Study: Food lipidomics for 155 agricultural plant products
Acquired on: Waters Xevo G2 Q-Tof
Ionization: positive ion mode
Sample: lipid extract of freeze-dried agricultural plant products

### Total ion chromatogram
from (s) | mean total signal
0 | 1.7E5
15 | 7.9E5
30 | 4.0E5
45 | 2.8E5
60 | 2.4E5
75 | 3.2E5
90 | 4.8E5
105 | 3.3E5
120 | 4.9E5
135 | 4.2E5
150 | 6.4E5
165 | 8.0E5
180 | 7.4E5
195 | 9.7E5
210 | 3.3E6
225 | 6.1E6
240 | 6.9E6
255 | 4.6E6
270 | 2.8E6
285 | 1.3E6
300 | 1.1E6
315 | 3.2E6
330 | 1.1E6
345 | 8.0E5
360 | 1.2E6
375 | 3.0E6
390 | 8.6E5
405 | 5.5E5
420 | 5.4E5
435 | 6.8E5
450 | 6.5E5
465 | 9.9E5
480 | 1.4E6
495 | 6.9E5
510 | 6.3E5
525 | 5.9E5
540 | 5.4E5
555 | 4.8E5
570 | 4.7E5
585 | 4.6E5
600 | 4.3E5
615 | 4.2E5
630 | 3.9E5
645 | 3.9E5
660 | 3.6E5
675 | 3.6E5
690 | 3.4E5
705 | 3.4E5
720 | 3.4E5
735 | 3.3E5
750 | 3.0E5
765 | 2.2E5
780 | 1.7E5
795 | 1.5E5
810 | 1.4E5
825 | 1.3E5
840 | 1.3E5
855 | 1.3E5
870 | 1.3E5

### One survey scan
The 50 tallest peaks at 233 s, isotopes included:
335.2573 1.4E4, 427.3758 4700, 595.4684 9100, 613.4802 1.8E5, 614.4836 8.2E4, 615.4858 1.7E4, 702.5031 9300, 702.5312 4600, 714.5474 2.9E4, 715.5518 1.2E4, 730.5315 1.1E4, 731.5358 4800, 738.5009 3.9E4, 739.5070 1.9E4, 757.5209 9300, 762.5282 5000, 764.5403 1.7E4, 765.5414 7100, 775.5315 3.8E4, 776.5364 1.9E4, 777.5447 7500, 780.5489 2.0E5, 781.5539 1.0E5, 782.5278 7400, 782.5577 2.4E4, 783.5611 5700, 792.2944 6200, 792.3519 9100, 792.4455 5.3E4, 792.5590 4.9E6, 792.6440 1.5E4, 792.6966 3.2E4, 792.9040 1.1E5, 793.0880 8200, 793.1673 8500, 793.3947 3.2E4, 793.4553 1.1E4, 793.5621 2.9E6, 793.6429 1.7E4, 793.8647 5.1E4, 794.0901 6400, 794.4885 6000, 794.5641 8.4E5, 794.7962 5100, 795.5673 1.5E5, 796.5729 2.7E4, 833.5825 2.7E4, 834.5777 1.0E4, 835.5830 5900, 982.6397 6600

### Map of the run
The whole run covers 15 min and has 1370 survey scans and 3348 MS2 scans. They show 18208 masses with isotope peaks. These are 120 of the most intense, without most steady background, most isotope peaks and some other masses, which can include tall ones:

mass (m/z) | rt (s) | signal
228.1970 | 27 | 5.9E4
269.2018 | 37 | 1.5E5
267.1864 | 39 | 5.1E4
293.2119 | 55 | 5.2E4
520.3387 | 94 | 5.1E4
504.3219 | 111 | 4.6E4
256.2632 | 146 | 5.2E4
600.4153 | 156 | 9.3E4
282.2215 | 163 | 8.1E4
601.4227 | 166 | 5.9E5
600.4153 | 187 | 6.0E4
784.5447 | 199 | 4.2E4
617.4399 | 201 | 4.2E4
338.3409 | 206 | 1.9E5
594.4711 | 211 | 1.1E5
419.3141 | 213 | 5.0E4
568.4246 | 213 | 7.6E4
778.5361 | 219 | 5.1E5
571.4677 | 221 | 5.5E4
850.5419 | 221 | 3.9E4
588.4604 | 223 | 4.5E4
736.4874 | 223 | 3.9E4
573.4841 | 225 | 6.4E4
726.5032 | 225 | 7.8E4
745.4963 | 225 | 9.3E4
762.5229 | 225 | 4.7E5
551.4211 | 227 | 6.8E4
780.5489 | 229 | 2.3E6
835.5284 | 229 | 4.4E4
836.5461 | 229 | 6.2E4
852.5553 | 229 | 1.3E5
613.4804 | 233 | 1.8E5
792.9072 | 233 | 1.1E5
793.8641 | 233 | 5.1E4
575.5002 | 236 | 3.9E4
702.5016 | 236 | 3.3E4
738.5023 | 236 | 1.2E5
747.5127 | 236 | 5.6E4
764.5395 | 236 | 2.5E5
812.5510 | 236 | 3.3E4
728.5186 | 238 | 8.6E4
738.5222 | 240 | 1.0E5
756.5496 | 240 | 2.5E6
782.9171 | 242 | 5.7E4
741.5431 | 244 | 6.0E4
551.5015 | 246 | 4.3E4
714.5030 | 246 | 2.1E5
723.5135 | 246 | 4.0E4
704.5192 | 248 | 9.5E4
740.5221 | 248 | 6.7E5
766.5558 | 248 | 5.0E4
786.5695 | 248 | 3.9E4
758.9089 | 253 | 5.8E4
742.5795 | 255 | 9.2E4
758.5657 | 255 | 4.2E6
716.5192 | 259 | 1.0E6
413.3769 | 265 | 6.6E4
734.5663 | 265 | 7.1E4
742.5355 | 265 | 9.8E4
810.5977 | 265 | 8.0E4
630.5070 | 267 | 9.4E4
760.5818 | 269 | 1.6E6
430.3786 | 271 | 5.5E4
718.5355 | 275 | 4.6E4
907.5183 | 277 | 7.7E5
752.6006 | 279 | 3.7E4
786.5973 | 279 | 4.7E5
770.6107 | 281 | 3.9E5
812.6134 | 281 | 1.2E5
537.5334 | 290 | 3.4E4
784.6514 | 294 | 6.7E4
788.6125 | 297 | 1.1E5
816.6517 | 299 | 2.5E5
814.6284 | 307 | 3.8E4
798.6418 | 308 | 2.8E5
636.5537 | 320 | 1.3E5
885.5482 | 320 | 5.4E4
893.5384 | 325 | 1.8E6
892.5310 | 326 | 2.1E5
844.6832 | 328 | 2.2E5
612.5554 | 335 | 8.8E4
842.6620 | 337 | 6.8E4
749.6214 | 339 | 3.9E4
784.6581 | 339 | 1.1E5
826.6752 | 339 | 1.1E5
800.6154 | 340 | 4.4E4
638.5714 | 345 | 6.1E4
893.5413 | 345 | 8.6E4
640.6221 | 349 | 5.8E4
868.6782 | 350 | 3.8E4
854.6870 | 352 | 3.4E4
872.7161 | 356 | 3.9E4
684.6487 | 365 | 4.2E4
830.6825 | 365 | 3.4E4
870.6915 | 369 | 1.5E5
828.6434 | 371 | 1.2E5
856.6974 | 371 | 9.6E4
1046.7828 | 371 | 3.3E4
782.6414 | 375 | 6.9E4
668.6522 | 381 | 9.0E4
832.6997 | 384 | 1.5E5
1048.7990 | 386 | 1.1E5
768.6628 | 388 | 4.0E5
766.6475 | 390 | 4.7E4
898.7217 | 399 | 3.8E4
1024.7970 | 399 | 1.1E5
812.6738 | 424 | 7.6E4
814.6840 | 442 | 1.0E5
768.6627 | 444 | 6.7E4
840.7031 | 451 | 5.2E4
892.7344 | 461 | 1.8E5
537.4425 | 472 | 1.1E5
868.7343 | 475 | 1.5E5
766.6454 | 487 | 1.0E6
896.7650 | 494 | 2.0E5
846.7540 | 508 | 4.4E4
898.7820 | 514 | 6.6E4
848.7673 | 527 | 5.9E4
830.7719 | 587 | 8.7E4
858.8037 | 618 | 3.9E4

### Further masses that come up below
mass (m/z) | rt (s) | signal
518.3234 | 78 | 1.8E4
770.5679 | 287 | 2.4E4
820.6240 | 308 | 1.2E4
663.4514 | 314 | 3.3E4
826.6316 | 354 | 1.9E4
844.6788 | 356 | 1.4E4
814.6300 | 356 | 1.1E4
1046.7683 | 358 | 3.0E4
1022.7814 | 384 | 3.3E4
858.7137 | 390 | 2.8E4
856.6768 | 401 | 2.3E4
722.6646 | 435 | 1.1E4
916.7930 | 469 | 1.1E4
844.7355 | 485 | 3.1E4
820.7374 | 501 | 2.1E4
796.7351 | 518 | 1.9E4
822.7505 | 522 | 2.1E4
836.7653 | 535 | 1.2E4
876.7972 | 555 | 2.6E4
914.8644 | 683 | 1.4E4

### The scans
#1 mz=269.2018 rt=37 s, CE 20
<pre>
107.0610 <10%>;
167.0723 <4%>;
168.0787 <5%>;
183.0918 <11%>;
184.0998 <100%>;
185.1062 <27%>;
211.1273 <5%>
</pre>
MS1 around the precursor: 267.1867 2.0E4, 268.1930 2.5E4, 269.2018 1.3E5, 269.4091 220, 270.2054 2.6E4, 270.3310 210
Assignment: C18H24N2, seen as [M+H]+; assigned to 6PPD, CC(C)CC(C)Nc1ccc(Nc2ccccc2)cc1. Estimated probability 0.96. Likely class: Organonitrogen compounds.
Assigned peaks: 185.1062: C12H13N2+ loss of C6H12 | 184.0998: C12H12N2+• | 183.0918: C12H11N2+ loss of C6H14 | 107.0610: C6H7N2+ loss of C12H18
Ranked candidates for C18H24N2 [M+H]+: 6PPD, CC(C)CC(C)Nc1ccc(Nc2ccccc2)cc1, p=0.96 | other, p=0.04

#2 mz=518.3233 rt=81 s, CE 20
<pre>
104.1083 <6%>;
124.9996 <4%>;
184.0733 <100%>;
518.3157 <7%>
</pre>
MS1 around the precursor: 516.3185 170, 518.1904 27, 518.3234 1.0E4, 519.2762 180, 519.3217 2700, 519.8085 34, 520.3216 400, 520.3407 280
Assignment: lysophosphatidylcholine; LPC 18:3; C26H48NO7P; [M+H]+. The chain is known only by its carbons and double bonds.
Assigned peaks: 184.0733: C5H15NO4P+ | 124.9996: C2H6O4P+

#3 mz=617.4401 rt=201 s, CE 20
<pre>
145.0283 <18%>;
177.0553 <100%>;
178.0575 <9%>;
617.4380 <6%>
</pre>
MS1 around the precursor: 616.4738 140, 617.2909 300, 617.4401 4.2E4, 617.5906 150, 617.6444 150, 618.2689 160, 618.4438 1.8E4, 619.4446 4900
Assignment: [M+H]+ of C37H60O7; a weak lead is COc1cc(C=CC(=O)OCC2COC(=O)CCCCCCCCCCCCCCCCCCCCCCCO2)ccc1O or something close to it. Estimated probability 0.51.
Assigned peaks: 617.4380: C37H61O7+ precursor | 177.0553: C10H9O3+ | 145.0283: C9H5O2+
Ranked candidates: COc1cc(C=CC(=O)OCC2COC(=O)CCCCCCCCCCCCCCCCCCCCCCCO2)ccc1O as [M+H]+, p=0.32 | COc1cc(C=CC(=O)OCCCCCCCCCCCCCCCCCCCCCCCC(=O)OCC(O)CO)ccc1O as [M+H-H2O]+, p=0.09 | other, p=0.59

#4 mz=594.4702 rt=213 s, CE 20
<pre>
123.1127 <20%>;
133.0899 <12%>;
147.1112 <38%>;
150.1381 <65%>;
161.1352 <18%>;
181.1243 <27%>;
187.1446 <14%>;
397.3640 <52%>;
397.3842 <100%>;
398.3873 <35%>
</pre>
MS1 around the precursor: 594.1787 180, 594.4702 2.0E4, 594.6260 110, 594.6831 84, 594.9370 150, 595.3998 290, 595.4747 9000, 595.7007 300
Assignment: Likely Daucosterol, CCC(CCC(C)C1CCC2C3CC=C4CC(OC5OC(CO)C(O)C(O)C5O)CCC4(C)C3CCC12C)C(C)C or a close isomer (C35H60O6, [M+NH4]+).

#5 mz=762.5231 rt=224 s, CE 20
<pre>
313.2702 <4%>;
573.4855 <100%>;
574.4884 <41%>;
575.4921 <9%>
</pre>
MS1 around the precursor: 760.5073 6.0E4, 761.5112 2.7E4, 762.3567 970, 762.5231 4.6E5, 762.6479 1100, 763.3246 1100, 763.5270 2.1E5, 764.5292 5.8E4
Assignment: Lipid: PG 34:3 (C40H73O10P, [M+NH4]+).
Assigned peaks: 573.4855: C37H65O4+

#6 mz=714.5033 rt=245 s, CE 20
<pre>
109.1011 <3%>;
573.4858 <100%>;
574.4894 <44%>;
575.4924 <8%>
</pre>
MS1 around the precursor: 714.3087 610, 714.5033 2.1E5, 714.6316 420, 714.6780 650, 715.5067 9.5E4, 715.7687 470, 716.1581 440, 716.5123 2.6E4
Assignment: PE 34:3, C39H72NO8P, [M+H]+; phosphatidylethanolamine by its class-specific fragments.
Assigned peaks: 573.4858: C37H65O4+ loss of C2H8NO4P

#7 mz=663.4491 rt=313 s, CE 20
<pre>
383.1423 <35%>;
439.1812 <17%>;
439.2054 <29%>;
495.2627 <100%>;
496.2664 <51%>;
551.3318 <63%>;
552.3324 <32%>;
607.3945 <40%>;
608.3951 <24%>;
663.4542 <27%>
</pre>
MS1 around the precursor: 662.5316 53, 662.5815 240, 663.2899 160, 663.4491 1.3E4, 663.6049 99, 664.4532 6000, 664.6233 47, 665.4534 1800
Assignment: [M+H]+ of Tris(2,4-di-tert-butylphenyl)phosphate (C42H63O4P); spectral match. CC(C)(C)c1ccc(OP(=O)(Oc2ccc(C(C)(C)C)cc2C(C)(C)C)Oc2ccc(C(C)(C)C)cc2C(C)(C)C)c(C(C)(C)C)c1. Belongs to Organic phosphoric acids and derivatives.
Assigned peaks: 663.4542: C42H64O4P+ precursor | 607.3945: C38H56O4P+ loss of C4H8 | 551.3318: C34H48O4P+ loss of C8H16 | 439.2054: C26H32O4P+ | 383.1423: C22H24O4P+

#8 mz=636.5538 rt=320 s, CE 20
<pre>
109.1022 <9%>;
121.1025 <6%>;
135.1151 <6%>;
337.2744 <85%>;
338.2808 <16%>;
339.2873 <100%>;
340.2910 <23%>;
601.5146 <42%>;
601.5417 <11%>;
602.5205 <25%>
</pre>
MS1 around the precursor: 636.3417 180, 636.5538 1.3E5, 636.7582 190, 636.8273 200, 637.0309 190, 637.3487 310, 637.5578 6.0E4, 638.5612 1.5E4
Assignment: [M+NH4]+ of DG 18:1_18:2, C39H70O5 (rule-based lipid annotation).
Assigned peaks: 601.5417: C39H71NO3+• | 337.2744: C21H37O3+

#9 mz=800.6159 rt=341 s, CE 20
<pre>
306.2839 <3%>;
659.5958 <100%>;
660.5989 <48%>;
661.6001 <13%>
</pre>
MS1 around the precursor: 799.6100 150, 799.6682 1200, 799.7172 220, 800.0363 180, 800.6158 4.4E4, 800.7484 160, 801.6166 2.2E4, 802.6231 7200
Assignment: [M+H]+ of PE 40:2, C45H86NO8P (rule-based lipid annotation).
Assigned peaks: 659.5958: C43H79O4+ loss of C2H8NO4P

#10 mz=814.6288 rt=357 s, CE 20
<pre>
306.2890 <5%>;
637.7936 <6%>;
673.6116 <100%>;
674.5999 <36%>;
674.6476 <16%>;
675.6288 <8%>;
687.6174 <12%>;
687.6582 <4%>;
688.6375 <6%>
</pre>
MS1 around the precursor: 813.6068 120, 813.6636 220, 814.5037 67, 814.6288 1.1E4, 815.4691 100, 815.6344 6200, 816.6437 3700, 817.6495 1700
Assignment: Level 3: PE 41:2 | C46H88NO8P | [M+H]+. Only the total of carbons and double bonds is known.
Assigned peaks: 675.6288: C44H83O4+ loss of C2H6NO4P | 674.6476: C44H84NO3+ loss of C2H5O5P | 673.6116: C44H81O4+ loss of C2H8NO4P

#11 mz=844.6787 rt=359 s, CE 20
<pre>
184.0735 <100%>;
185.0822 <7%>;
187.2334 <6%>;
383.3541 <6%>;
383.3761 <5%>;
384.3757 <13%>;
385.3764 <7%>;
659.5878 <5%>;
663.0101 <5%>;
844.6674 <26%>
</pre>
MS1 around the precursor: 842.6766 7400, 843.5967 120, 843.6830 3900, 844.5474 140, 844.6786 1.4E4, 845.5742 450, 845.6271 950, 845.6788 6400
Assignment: Fragments are those of a phosphatidylcholine. Mass fits PC 40:1, C48H94NO8P, as [M+H]+.
Assigned peaks: 184.0735: C5H15NO4P+

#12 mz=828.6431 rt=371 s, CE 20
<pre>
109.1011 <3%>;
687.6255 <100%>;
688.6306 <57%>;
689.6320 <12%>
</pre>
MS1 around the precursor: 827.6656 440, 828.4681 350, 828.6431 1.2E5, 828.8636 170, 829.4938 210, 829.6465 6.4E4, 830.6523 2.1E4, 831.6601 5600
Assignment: Level 3: PE 42:2 | C47H90NO8P | [M+H]+.
Assigned peaks: 687.6255: C45H83O4+ loss of C2H8NO4P

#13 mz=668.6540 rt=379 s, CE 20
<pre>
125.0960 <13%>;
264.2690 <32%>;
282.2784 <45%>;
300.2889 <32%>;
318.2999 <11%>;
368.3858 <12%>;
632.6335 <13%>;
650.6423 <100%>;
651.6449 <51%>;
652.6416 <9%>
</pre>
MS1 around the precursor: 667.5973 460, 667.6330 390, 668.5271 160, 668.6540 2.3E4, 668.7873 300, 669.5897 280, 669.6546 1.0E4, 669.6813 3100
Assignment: Likely the lipid Cer 42:0;O3 (C42H85NO4, [M+H]+). Estimated probability 0.76.
Assigned peaks: 650.6423: C42H84NO3+ loss of H2O | 632.6335: C42H82NO2+ loss of 2 H2O | 318.2999: C18H40NO3+ | 300.2889: C18H38NO2+ | 282.2784: C18H36NO+ | 264.2690: C18H34N+ | 125.0960: C8H13O+

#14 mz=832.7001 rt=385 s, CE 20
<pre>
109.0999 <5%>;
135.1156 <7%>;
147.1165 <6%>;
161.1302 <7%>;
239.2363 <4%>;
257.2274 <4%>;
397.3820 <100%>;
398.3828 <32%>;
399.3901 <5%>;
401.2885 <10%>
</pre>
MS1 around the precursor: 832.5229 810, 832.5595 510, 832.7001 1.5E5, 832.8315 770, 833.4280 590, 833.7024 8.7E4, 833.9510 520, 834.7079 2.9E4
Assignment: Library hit: Sitoindoside I; C51H90O7; [M+NH4]+; CCCCCCCCCCCCCCCC(=O)OCC1OC(OC2CCC3(C)C(=CCC4C3CCC3(C)C(C(C)CCC(CC)C(C)C)CCC43)C2)C(O)C(O)C1O. Branching and double-bond position are not determined by this spectrum. Compound class: Lipids and lipid-like molecules > Steroids and steroid derivatives.
Assigned peaks: 401.2885: C22H41O6+ | 397.3820: C29H49+ | 257.2274: C19H29+ | 239.2363: C16H31O+ | 147.1165: C11H15+

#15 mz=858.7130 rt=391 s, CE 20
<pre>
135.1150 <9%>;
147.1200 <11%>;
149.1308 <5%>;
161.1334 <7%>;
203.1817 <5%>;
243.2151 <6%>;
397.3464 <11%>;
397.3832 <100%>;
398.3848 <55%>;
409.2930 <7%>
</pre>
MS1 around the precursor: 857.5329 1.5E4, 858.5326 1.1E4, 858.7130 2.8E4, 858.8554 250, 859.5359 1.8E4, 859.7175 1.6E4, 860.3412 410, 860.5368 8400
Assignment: Likely Sitoindoside II, CCCCCCCCC=CCCCCCCCC(=O)OCC1OC(OC2CCC3(C)C(=CCC4C3CCC3(C)C(C(C)CCC(CC)C(C)C)CCC43)C2)C(O)C(O)C1O or a close isomer (C53H92O7, [M+NH4]+). Estimated probability 0.71. Likely class: Steroids and steroid derivatives. This scan alone may not settle the call.
Assigned peaks: 409.2930: C24H41O5+ | 397.3832: C29H49+ | 397.3464: C28H45O+ | 161.1334: C12H17+
Ranked candidates for C53H92O7 [M+NH4]+: Sitoindoside II, CCCCCCCCC=CCCCCCCCC(=O)OCC1OC(OC2CCC3(C)C(=CCC4C3CCC3(C)C(C(C)CCC(CC)C(C)C)CCC43)C2)C(O)C(O)C1O, p=0.38 | CCCCCCCCCC=CCCCCCCCC(=O)OCC1OC(OC2CCC3(C)C(=CCC4C3CCC3(C)C(C(C)CCC(C)C(C)C)CCC43)C2)C(O)C(O)C1O, p=0.05 | CCCCCCCCCCCCCCCCCCC(=O)OCC1OC(OC2CCC3(C)C(=CCC4C3CCC3(C)C(C(C)C=CC(C)C(C)C)CCC43)C2)C(O)C(O)C1O, p=0.04 | other, p=0.53

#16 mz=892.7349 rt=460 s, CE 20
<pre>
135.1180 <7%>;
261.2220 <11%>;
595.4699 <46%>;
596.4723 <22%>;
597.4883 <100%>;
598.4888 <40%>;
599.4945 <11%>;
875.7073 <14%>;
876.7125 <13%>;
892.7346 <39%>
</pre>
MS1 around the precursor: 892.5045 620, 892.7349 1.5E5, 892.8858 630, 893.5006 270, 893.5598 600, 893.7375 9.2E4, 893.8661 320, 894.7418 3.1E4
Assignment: Level 3: TG 54:8 | C57H94O6 | [M+NH4]+. Only the total of carbons and double bonds is known.
Assigned peaks: 892.7346: C57H98NO6+ precursor | 876.7125: C56H94NO6+ loss of CH4 | 875.7073: C57H95O6+ loss of NH3 | 597.4883: C39H65O4+ | 595.4699: C39H63O4+ | 261.2220: C18H29O+

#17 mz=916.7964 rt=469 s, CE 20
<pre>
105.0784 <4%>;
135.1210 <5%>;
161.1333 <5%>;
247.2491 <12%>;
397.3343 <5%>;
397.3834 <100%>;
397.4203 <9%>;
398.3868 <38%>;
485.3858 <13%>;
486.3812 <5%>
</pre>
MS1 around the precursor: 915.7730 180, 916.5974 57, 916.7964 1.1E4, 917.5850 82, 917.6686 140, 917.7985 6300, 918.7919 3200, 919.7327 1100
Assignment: C57H102O7, [M+NH4]+: CCCCCCCCCCCCCCCCCCCCCC(=O)OCC1OC(OC2CCC3(C)C(=CCC4C3CCC3(C)C(C(C)CCC(CC)C(C)C)CCC43)C2)C(O)C(O)C1O or an isomer (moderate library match). Chain, branch and double-bond positions are not determined.
Assigned peaks: 486.3812: C27H52NO6+ | 397.3834: C29H49+ | 161.1333: C12H17+

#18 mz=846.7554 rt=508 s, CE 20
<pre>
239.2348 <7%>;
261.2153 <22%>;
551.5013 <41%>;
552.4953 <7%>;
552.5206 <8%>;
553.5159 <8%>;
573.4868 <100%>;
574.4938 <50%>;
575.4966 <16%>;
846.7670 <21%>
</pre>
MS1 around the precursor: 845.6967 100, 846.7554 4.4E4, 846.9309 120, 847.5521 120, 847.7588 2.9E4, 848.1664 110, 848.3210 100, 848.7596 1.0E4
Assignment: Level 3: TG 50:3 | C53H96O6 | [M+NH4]+.
Assigned peaks: 574.4938: C37H66O4+• | 573.4868: C37H65O4+ | 553.5159: C35H69O4+ | 552.4953: C34H66NO4+ | 551.5013: C35H67O4+

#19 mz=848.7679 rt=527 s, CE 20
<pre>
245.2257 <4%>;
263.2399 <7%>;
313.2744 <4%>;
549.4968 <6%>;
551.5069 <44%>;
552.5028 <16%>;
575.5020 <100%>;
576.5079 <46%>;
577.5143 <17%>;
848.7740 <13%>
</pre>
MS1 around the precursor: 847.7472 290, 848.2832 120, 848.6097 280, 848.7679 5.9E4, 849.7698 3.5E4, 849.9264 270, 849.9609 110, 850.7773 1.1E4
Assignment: [M+NH4]+ of TG 50:2, C53H98O6 (rule-based lipid annotation).
Assigned peaks: 848.7740: C53H102NO6+ precursor | 575.5020: C37H67O4+

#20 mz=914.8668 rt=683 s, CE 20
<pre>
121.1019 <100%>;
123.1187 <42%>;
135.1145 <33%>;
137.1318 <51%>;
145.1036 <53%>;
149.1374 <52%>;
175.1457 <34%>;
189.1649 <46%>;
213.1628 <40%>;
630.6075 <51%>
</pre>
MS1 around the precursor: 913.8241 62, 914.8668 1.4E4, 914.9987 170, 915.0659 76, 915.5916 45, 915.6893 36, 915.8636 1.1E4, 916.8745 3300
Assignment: A weak lead: CE 36:4, C63H108O2, [M+NH4]+. Much of the strong signal is not assigned to this ion.

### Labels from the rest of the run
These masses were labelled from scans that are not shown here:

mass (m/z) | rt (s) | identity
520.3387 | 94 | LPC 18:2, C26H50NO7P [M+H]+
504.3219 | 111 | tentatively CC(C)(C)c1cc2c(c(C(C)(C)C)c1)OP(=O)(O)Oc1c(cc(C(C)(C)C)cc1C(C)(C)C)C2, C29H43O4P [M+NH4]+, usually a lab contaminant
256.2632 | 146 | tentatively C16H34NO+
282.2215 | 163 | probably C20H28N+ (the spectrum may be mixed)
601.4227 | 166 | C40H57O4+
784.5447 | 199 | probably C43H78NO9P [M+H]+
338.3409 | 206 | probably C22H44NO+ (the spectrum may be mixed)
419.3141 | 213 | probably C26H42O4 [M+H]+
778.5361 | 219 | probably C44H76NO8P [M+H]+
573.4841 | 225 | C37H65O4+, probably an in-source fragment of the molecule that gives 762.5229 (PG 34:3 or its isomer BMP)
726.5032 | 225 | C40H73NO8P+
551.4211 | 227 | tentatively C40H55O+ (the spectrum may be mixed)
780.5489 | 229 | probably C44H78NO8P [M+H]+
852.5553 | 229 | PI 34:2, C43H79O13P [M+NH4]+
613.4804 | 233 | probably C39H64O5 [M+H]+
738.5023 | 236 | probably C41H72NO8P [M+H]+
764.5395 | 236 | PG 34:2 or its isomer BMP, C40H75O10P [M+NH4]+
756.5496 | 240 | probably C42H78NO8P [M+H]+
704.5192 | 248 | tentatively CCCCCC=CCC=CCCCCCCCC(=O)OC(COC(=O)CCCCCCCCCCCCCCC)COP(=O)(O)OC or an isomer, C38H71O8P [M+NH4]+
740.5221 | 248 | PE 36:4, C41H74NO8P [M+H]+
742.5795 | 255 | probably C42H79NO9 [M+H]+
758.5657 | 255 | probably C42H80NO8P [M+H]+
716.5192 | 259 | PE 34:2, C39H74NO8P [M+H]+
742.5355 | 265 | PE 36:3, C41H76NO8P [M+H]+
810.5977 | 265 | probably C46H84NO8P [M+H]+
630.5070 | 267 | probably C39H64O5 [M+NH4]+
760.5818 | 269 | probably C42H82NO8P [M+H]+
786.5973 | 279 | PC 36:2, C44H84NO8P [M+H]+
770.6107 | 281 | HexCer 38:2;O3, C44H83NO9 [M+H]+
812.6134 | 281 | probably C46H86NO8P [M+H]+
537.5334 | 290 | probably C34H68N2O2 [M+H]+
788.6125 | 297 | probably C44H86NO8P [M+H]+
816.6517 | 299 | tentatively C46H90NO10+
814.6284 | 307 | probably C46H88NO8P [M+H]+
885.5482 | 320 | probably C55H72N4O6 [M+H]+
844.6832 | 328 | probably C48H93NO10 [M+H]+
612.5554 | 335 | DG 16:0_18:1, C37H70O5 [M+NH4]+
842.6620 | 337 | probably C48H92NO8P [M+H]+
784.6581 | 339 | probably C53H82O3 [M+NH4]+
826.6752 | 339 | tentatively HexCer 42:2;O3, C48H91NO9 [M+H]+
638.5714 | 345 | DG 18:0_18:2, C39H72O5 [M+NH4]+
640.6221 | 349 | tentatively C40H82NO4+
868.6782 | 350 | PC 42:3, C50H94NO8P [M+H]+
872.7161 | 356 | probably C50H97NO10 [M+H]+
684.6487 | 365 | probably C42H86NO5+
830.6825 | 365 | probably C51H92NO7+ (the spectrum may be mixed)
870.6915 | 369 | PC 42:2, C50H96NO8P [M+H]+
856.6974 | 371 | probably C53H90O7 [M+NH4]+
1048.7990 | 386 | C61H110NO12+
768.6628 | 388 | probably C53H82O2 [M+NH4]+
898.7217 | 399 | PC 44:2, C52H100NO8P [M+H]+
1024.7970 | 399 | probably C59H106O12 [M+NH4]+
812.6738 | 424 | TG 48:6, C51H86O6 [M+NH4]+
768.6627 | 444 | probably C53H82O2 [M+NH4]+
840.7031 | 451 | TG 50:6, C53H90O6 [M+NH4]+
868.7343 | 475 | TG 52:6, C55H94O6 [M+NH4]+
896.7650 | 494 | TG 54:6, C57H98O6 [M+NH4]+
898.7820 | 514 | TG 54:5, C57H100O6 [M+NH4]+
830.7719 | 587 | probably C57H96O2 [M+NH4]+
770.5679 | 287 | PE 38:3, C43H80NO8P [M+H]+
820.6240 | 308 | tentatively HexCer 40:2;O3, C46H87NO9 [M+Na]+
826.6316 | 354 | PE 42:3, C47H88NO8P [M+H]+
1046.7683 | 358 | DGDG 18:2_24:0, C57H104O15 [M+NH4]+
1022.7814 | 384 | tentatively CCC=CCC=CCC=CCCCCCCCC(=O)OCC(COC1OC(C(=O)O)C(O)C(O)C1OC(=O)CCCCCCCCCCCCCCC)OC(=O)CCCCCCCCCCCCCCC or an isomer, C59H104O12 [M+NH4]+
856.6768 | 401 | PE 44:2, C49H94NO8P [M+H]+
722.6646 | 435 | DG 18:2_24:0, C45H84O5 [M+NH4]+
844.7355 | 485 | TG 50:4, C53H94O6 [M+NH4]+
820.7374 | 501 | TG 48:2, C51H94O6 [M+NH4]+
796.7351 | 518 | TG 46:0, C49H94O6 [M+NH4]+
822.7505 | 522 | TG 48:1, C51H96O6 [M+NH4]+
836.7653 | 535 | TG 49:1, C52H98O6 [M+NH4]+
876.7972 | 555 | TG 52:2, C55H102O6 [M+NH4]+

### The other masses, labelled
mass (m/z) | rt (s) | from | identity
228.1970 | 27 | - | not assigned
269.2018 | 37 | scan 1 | 6PPD, C18H24N2 [M+H]+, usually a lab contaminant
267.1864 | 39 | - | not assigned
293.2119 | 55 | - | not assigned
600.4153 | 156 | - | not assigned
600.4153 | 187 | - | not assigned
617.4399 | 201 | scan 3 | tentatively COc1cc(C=CC(=O)OCC2COC(=O)CCCCCCCCCCCCCCCCCCCCCCCO2)ccc1O or an isomer, C37H60O7 [M+H]+
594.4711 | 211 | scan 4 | likely Daucosterol or an isomer, C35H60O6 [M+NH4]+
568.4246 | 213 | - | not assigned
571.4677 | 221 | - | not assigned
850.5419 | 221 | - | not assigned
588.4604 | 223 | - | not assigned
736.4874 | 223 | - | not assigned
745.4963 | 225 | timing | probably [M+H]+ of the molecule that gives 762.5229 (PG 34:3 or its isomer BMP)
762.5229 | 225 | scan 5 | PG 34:3 or its isomer BMP, C40H73O10P [M+NH4]+
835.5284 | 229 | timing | probably [M+H]+ of the molecule that gives 852.5553 (PI 34:2)
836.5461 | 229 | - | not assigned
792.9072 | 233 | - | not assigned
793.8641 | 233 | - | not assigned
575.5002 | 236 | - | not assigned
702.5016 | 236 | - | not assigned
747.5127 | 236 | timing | probably [M+H]+ of the molecule that gives 764.5395 (PG 34:2 or its isomer BMP)
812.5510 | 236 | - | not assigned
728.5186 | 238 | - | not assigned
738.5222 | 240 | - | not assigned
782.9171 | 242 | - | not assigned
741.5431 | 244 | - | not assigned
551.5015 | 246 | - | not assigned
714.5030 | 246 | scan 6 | PE 34:3, C39H72NO8P [M+H]+
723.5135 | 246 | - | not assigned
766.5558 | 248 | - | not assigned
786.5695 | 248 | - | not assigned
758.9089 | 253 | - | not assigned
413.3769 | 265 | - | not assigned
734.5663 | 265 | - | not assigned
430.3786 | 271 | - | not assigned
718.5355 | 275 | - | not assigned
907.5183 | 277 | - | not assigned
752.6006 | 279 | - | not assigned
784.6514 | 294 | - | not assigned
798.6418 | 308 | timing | probably [M+H]+ of the molecule that gives 820.6240 (tentatively HexCer 40:2;O3)
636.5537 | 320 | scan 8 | DG 18:1_18:2, C39H70O5 [M+NH4]+
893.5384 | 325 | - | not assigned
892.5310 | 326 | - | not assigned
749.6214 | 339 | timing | probably [M+H-H2O]+ of the molecule that gives 784.6581 (C53H82O3)
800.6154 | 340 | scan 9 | PE 40:2, C45H86NO8P [M+H]+
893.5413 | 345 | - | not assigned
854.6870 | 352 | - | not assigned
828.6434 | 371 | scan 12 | PE 42:2, C47H90NO8P [M+H]+
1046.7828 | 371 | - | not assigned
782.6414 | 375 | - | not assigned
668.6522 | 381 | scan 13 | likely Cer 42:0;O3, C42H85NO4 [M+H]+
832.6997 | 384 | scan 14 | putatively Sitoindoside I or an isomer, C51H90O7 [M+NH4]+
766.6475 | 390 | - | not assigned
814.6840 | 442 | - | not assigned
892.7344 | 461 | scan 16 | TG 54:8, C57H94O6 [M+NH4]+
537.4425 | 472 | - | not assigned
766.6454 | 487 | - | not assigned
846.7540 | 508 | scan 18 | TG 50:3, C53H96O6 [M+NH4]+
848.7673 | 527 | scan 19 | TG 50:2, C53H98O6 [M+NH4]+
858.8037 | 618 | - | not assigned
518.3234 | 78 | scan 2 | LPC 18:3, C26H48NO7P [M+H]+
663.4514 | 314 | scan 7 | putatively Tris(2,4-di-tert-butylphenyl)phosphate, C42H63O4P [M+H]+, usually a lab contaminant
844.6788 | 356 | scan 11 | PC 40:1, C48H94NO8P [M+H]+
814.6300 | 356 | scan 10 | PE 41:2, C46H88NO8P [M+H]+
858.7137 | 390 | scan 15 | likely Sitoindoside II or an isomer, C53H92O7 [M+NH4]+
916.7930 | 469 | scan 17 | tentatively CCCCCCCCCCCCCCCCCCCCCC(=O)OCC1OC(OC2CCC3(C)C(=CCC4C3CCC3(C)C(C(C)CCC(CC)C(C)C)CCC43)C2)C(O)C(O)C1O or an isomer, C57H102O7 [M+NH4]+
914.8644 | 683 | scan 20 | tentatively CE 36:4, C63H108O2 [M+NH4]+ (the spectrum may be mixed)

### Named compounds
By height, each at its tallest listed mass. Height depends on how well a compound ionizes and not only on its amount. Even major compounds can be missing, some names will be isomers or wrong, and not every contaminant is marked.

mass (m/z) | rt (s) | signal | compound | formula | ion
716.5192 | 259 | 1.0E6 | PE 34:2 | C39H74NO8P | [M+H]+
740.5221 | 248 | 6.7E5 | PE 36:4 | C41H74NO8P | [M+H]+
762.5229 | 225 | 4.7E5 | PG 34:3 or its isomer BMP | C40H73O10P | [M+NH4]+
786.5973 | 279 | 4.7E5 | PC 36:2 | C44H84NO8P | [M+H]+
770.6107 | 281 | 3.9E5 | HexCer 38:2;O3 | C44H83NO9 | [M+H]+
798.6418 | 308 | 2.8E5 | tentatively HexCer 40:2;O3 | C46H87NO9 | probably [M+H]+
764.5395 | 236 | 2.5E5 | PG 34:2 or its isomer BMP | C40H75O10P | [M+NH4]+
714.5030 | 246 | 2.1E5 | PE 34:3 | C39H72NO8P | [M+H]+
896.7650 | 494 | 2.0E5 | TG 54:6 | C57H98O6 | [M+NH4]+
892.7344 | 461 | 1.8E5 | TG 54:8 | C57H94O6 | [M+NH4]+
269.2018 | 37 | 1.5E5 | 6PPD, usually a lab contaminant | C18H24N2 | [M+H]+
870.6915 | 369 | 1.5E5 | PC 42:2 | C50H96NO8P | [M+H]+
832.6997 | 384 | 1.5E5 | putatively Sitoindoside I or an isomer | C51H90O7 | [M+NH4]+
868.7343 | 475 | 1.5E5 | TG 52:6 | C55H94O6 | [M+NH4]+
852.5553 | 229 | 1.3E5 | PI 34:2 | C43H79O13P | [M+NH4]+
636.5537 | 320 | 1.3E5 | DG 18:1_18:2 | C39H70O5 | [M+NH4]+
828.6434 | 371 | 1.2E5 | PE 42:2 | C47H90NO8P | [M+H]+
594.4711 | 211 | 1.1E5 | likely Daucosterol or an isomer | C35H60O6 | [M+NH4]+
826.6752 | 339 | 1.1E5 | tentatively HexCer 42:2;O3 | C48H91NO9 | [M+H]+
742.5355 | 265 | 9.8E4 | PE 36:3 | C41H76NO8P | [M+H]+
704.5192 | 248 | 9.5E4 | tentatively CCCCCC=CCC=CCCCCCCCC(=O)OC(COC(=O)CCCCCCCCCCCCCCC)COP(=O)(O)OC or an isomer | C38H71O8P | [M+NH4]+
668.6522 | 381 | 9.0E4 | likely Cer 42:0;O3 | C42H85NO4 | [M+H]+
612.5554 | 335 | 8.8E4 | DG 16:0_18:1 | C37H70O5 | [M+NH4]+
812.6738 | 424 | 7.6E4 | TG 48:6 | C51H86O6 | [M+NH4]+
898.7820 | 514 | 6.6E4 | TG 54:5 | C57H100O6 | [M+NH4]+
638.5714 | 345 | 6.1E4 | DG 18:0_18:2 | C39H72O5 | [M+NH4]+
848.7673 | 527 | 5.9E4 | TG 50:2 | C53H98O6 | [M+NH4]+
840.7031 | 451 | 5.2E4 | TG 50:6 | C53H90O6 | [M+NH4]+
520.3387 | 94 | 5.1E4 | LPC 18:2 | C26H50NO7P | [M+H]+
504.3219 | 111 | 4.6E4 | tentatively CC(C)(C)c1cc2c(c(C(C)(C)C)c1)OP(=O)(O)Oc1c(cc(C(C)(C)C)cc1C(C)(C)C)C2, usually a lab contaminant | C29H43O4P | [M+NH4]+
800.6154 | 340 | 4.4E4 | PE 40:2 | C45H86NO8P | [M+H]+
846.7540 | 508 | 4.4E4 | TG 50:3 | C53H96O6 | [M+NH4]+
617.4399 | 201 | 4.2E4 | tentatively COc1cc(C=CC(=O)OCC2COC(=O)CCCCCCCCCCCCCCCCCCCCCCCO2)ccc1O or an isomer | C37H60O7 | [M+H]+
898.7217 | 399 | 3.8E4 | PC 44:2 | C52H100NO8P | [M+H]+
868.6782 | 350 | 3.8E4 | PC 42:3 | C50H94NO8P | [M+H]+
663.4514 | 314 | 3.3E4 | putatively Tris(2,4-di-tert-butylphenyl)phosphate, usually a lab contaminant | C42H63O4P | [M+H]+
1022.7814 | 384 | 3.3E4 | tentatively CCC=CCC=CCC=CCCCCCCCC(=O)OCC(COC1OC(C(=O)O)C(O)C(O)C1OC(=O)CCCCCCCCCCCCCCC)OC(=O)CCCCCCCCCCCCCCC or an isomer | C59H104O12 | [M+NH4]+
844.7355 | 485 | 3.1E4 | TG 50:4 | C53H94O6 | [M+NH4]+
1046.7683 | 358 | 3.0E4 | DGDG 18:2_24:0 | C57H104O15 | [M+NH4]+
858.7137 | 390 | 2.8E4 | likely Sitoindoside II or an isomer | C53H92O7 | [M+NH4]+
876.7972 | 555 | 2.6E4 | TG 52:2 | C55H102O6 | [M+NH4]+
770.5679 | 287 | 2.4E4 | PE 38:3 | C43H80NO8P | [M+H]+
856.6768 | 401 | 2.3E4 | PE 44:2 | C49H94NO8P | [M+H]+
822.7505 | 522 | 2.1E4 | TG 48:1 | C51H96O6 | [M+NH4]+
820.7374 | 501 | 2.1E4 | TG 48:2 | C51H94O6 | [M+NH4]+
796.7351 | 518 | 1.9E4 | TG 46:0 | C49H94O6 | [M+NH4]+
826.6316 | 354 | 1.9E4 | PE 42:3 | C47H88NO8P | [M+H]+
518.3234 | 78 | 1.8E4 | LPC 18:3 | C26H48NO7P | [M+H]+
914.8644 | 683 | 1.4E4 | tentatively CE 36:4 (the spectrum may be mixed) | C63H108O2 | [M+NH4]+
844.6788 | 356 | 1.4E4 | PC 40:1 | C48H94NO8P | [M+H]+
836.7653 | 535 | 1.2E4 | TG 49:1 | C52H98O6 | [M+NH4]+
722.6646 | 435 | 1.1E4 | DG 18:2_24:0 | C45H84O5 | [M+NH4]+
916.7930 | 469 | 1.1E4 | tentatively CCCCCCCCCCCCCCCCCCCCCC(=O)OCC1OC(OC2CCC3(C)C(=CCC4C3CCC3(C)C(C(C)CCC(CC)C(C)C)CCC43)C2)C(O)C(O)C1O or an isomer | C57H102O7 | [M+NH4]+
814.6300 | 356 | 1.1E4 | PE 41:2 | C46H88NO8P | [M+H]+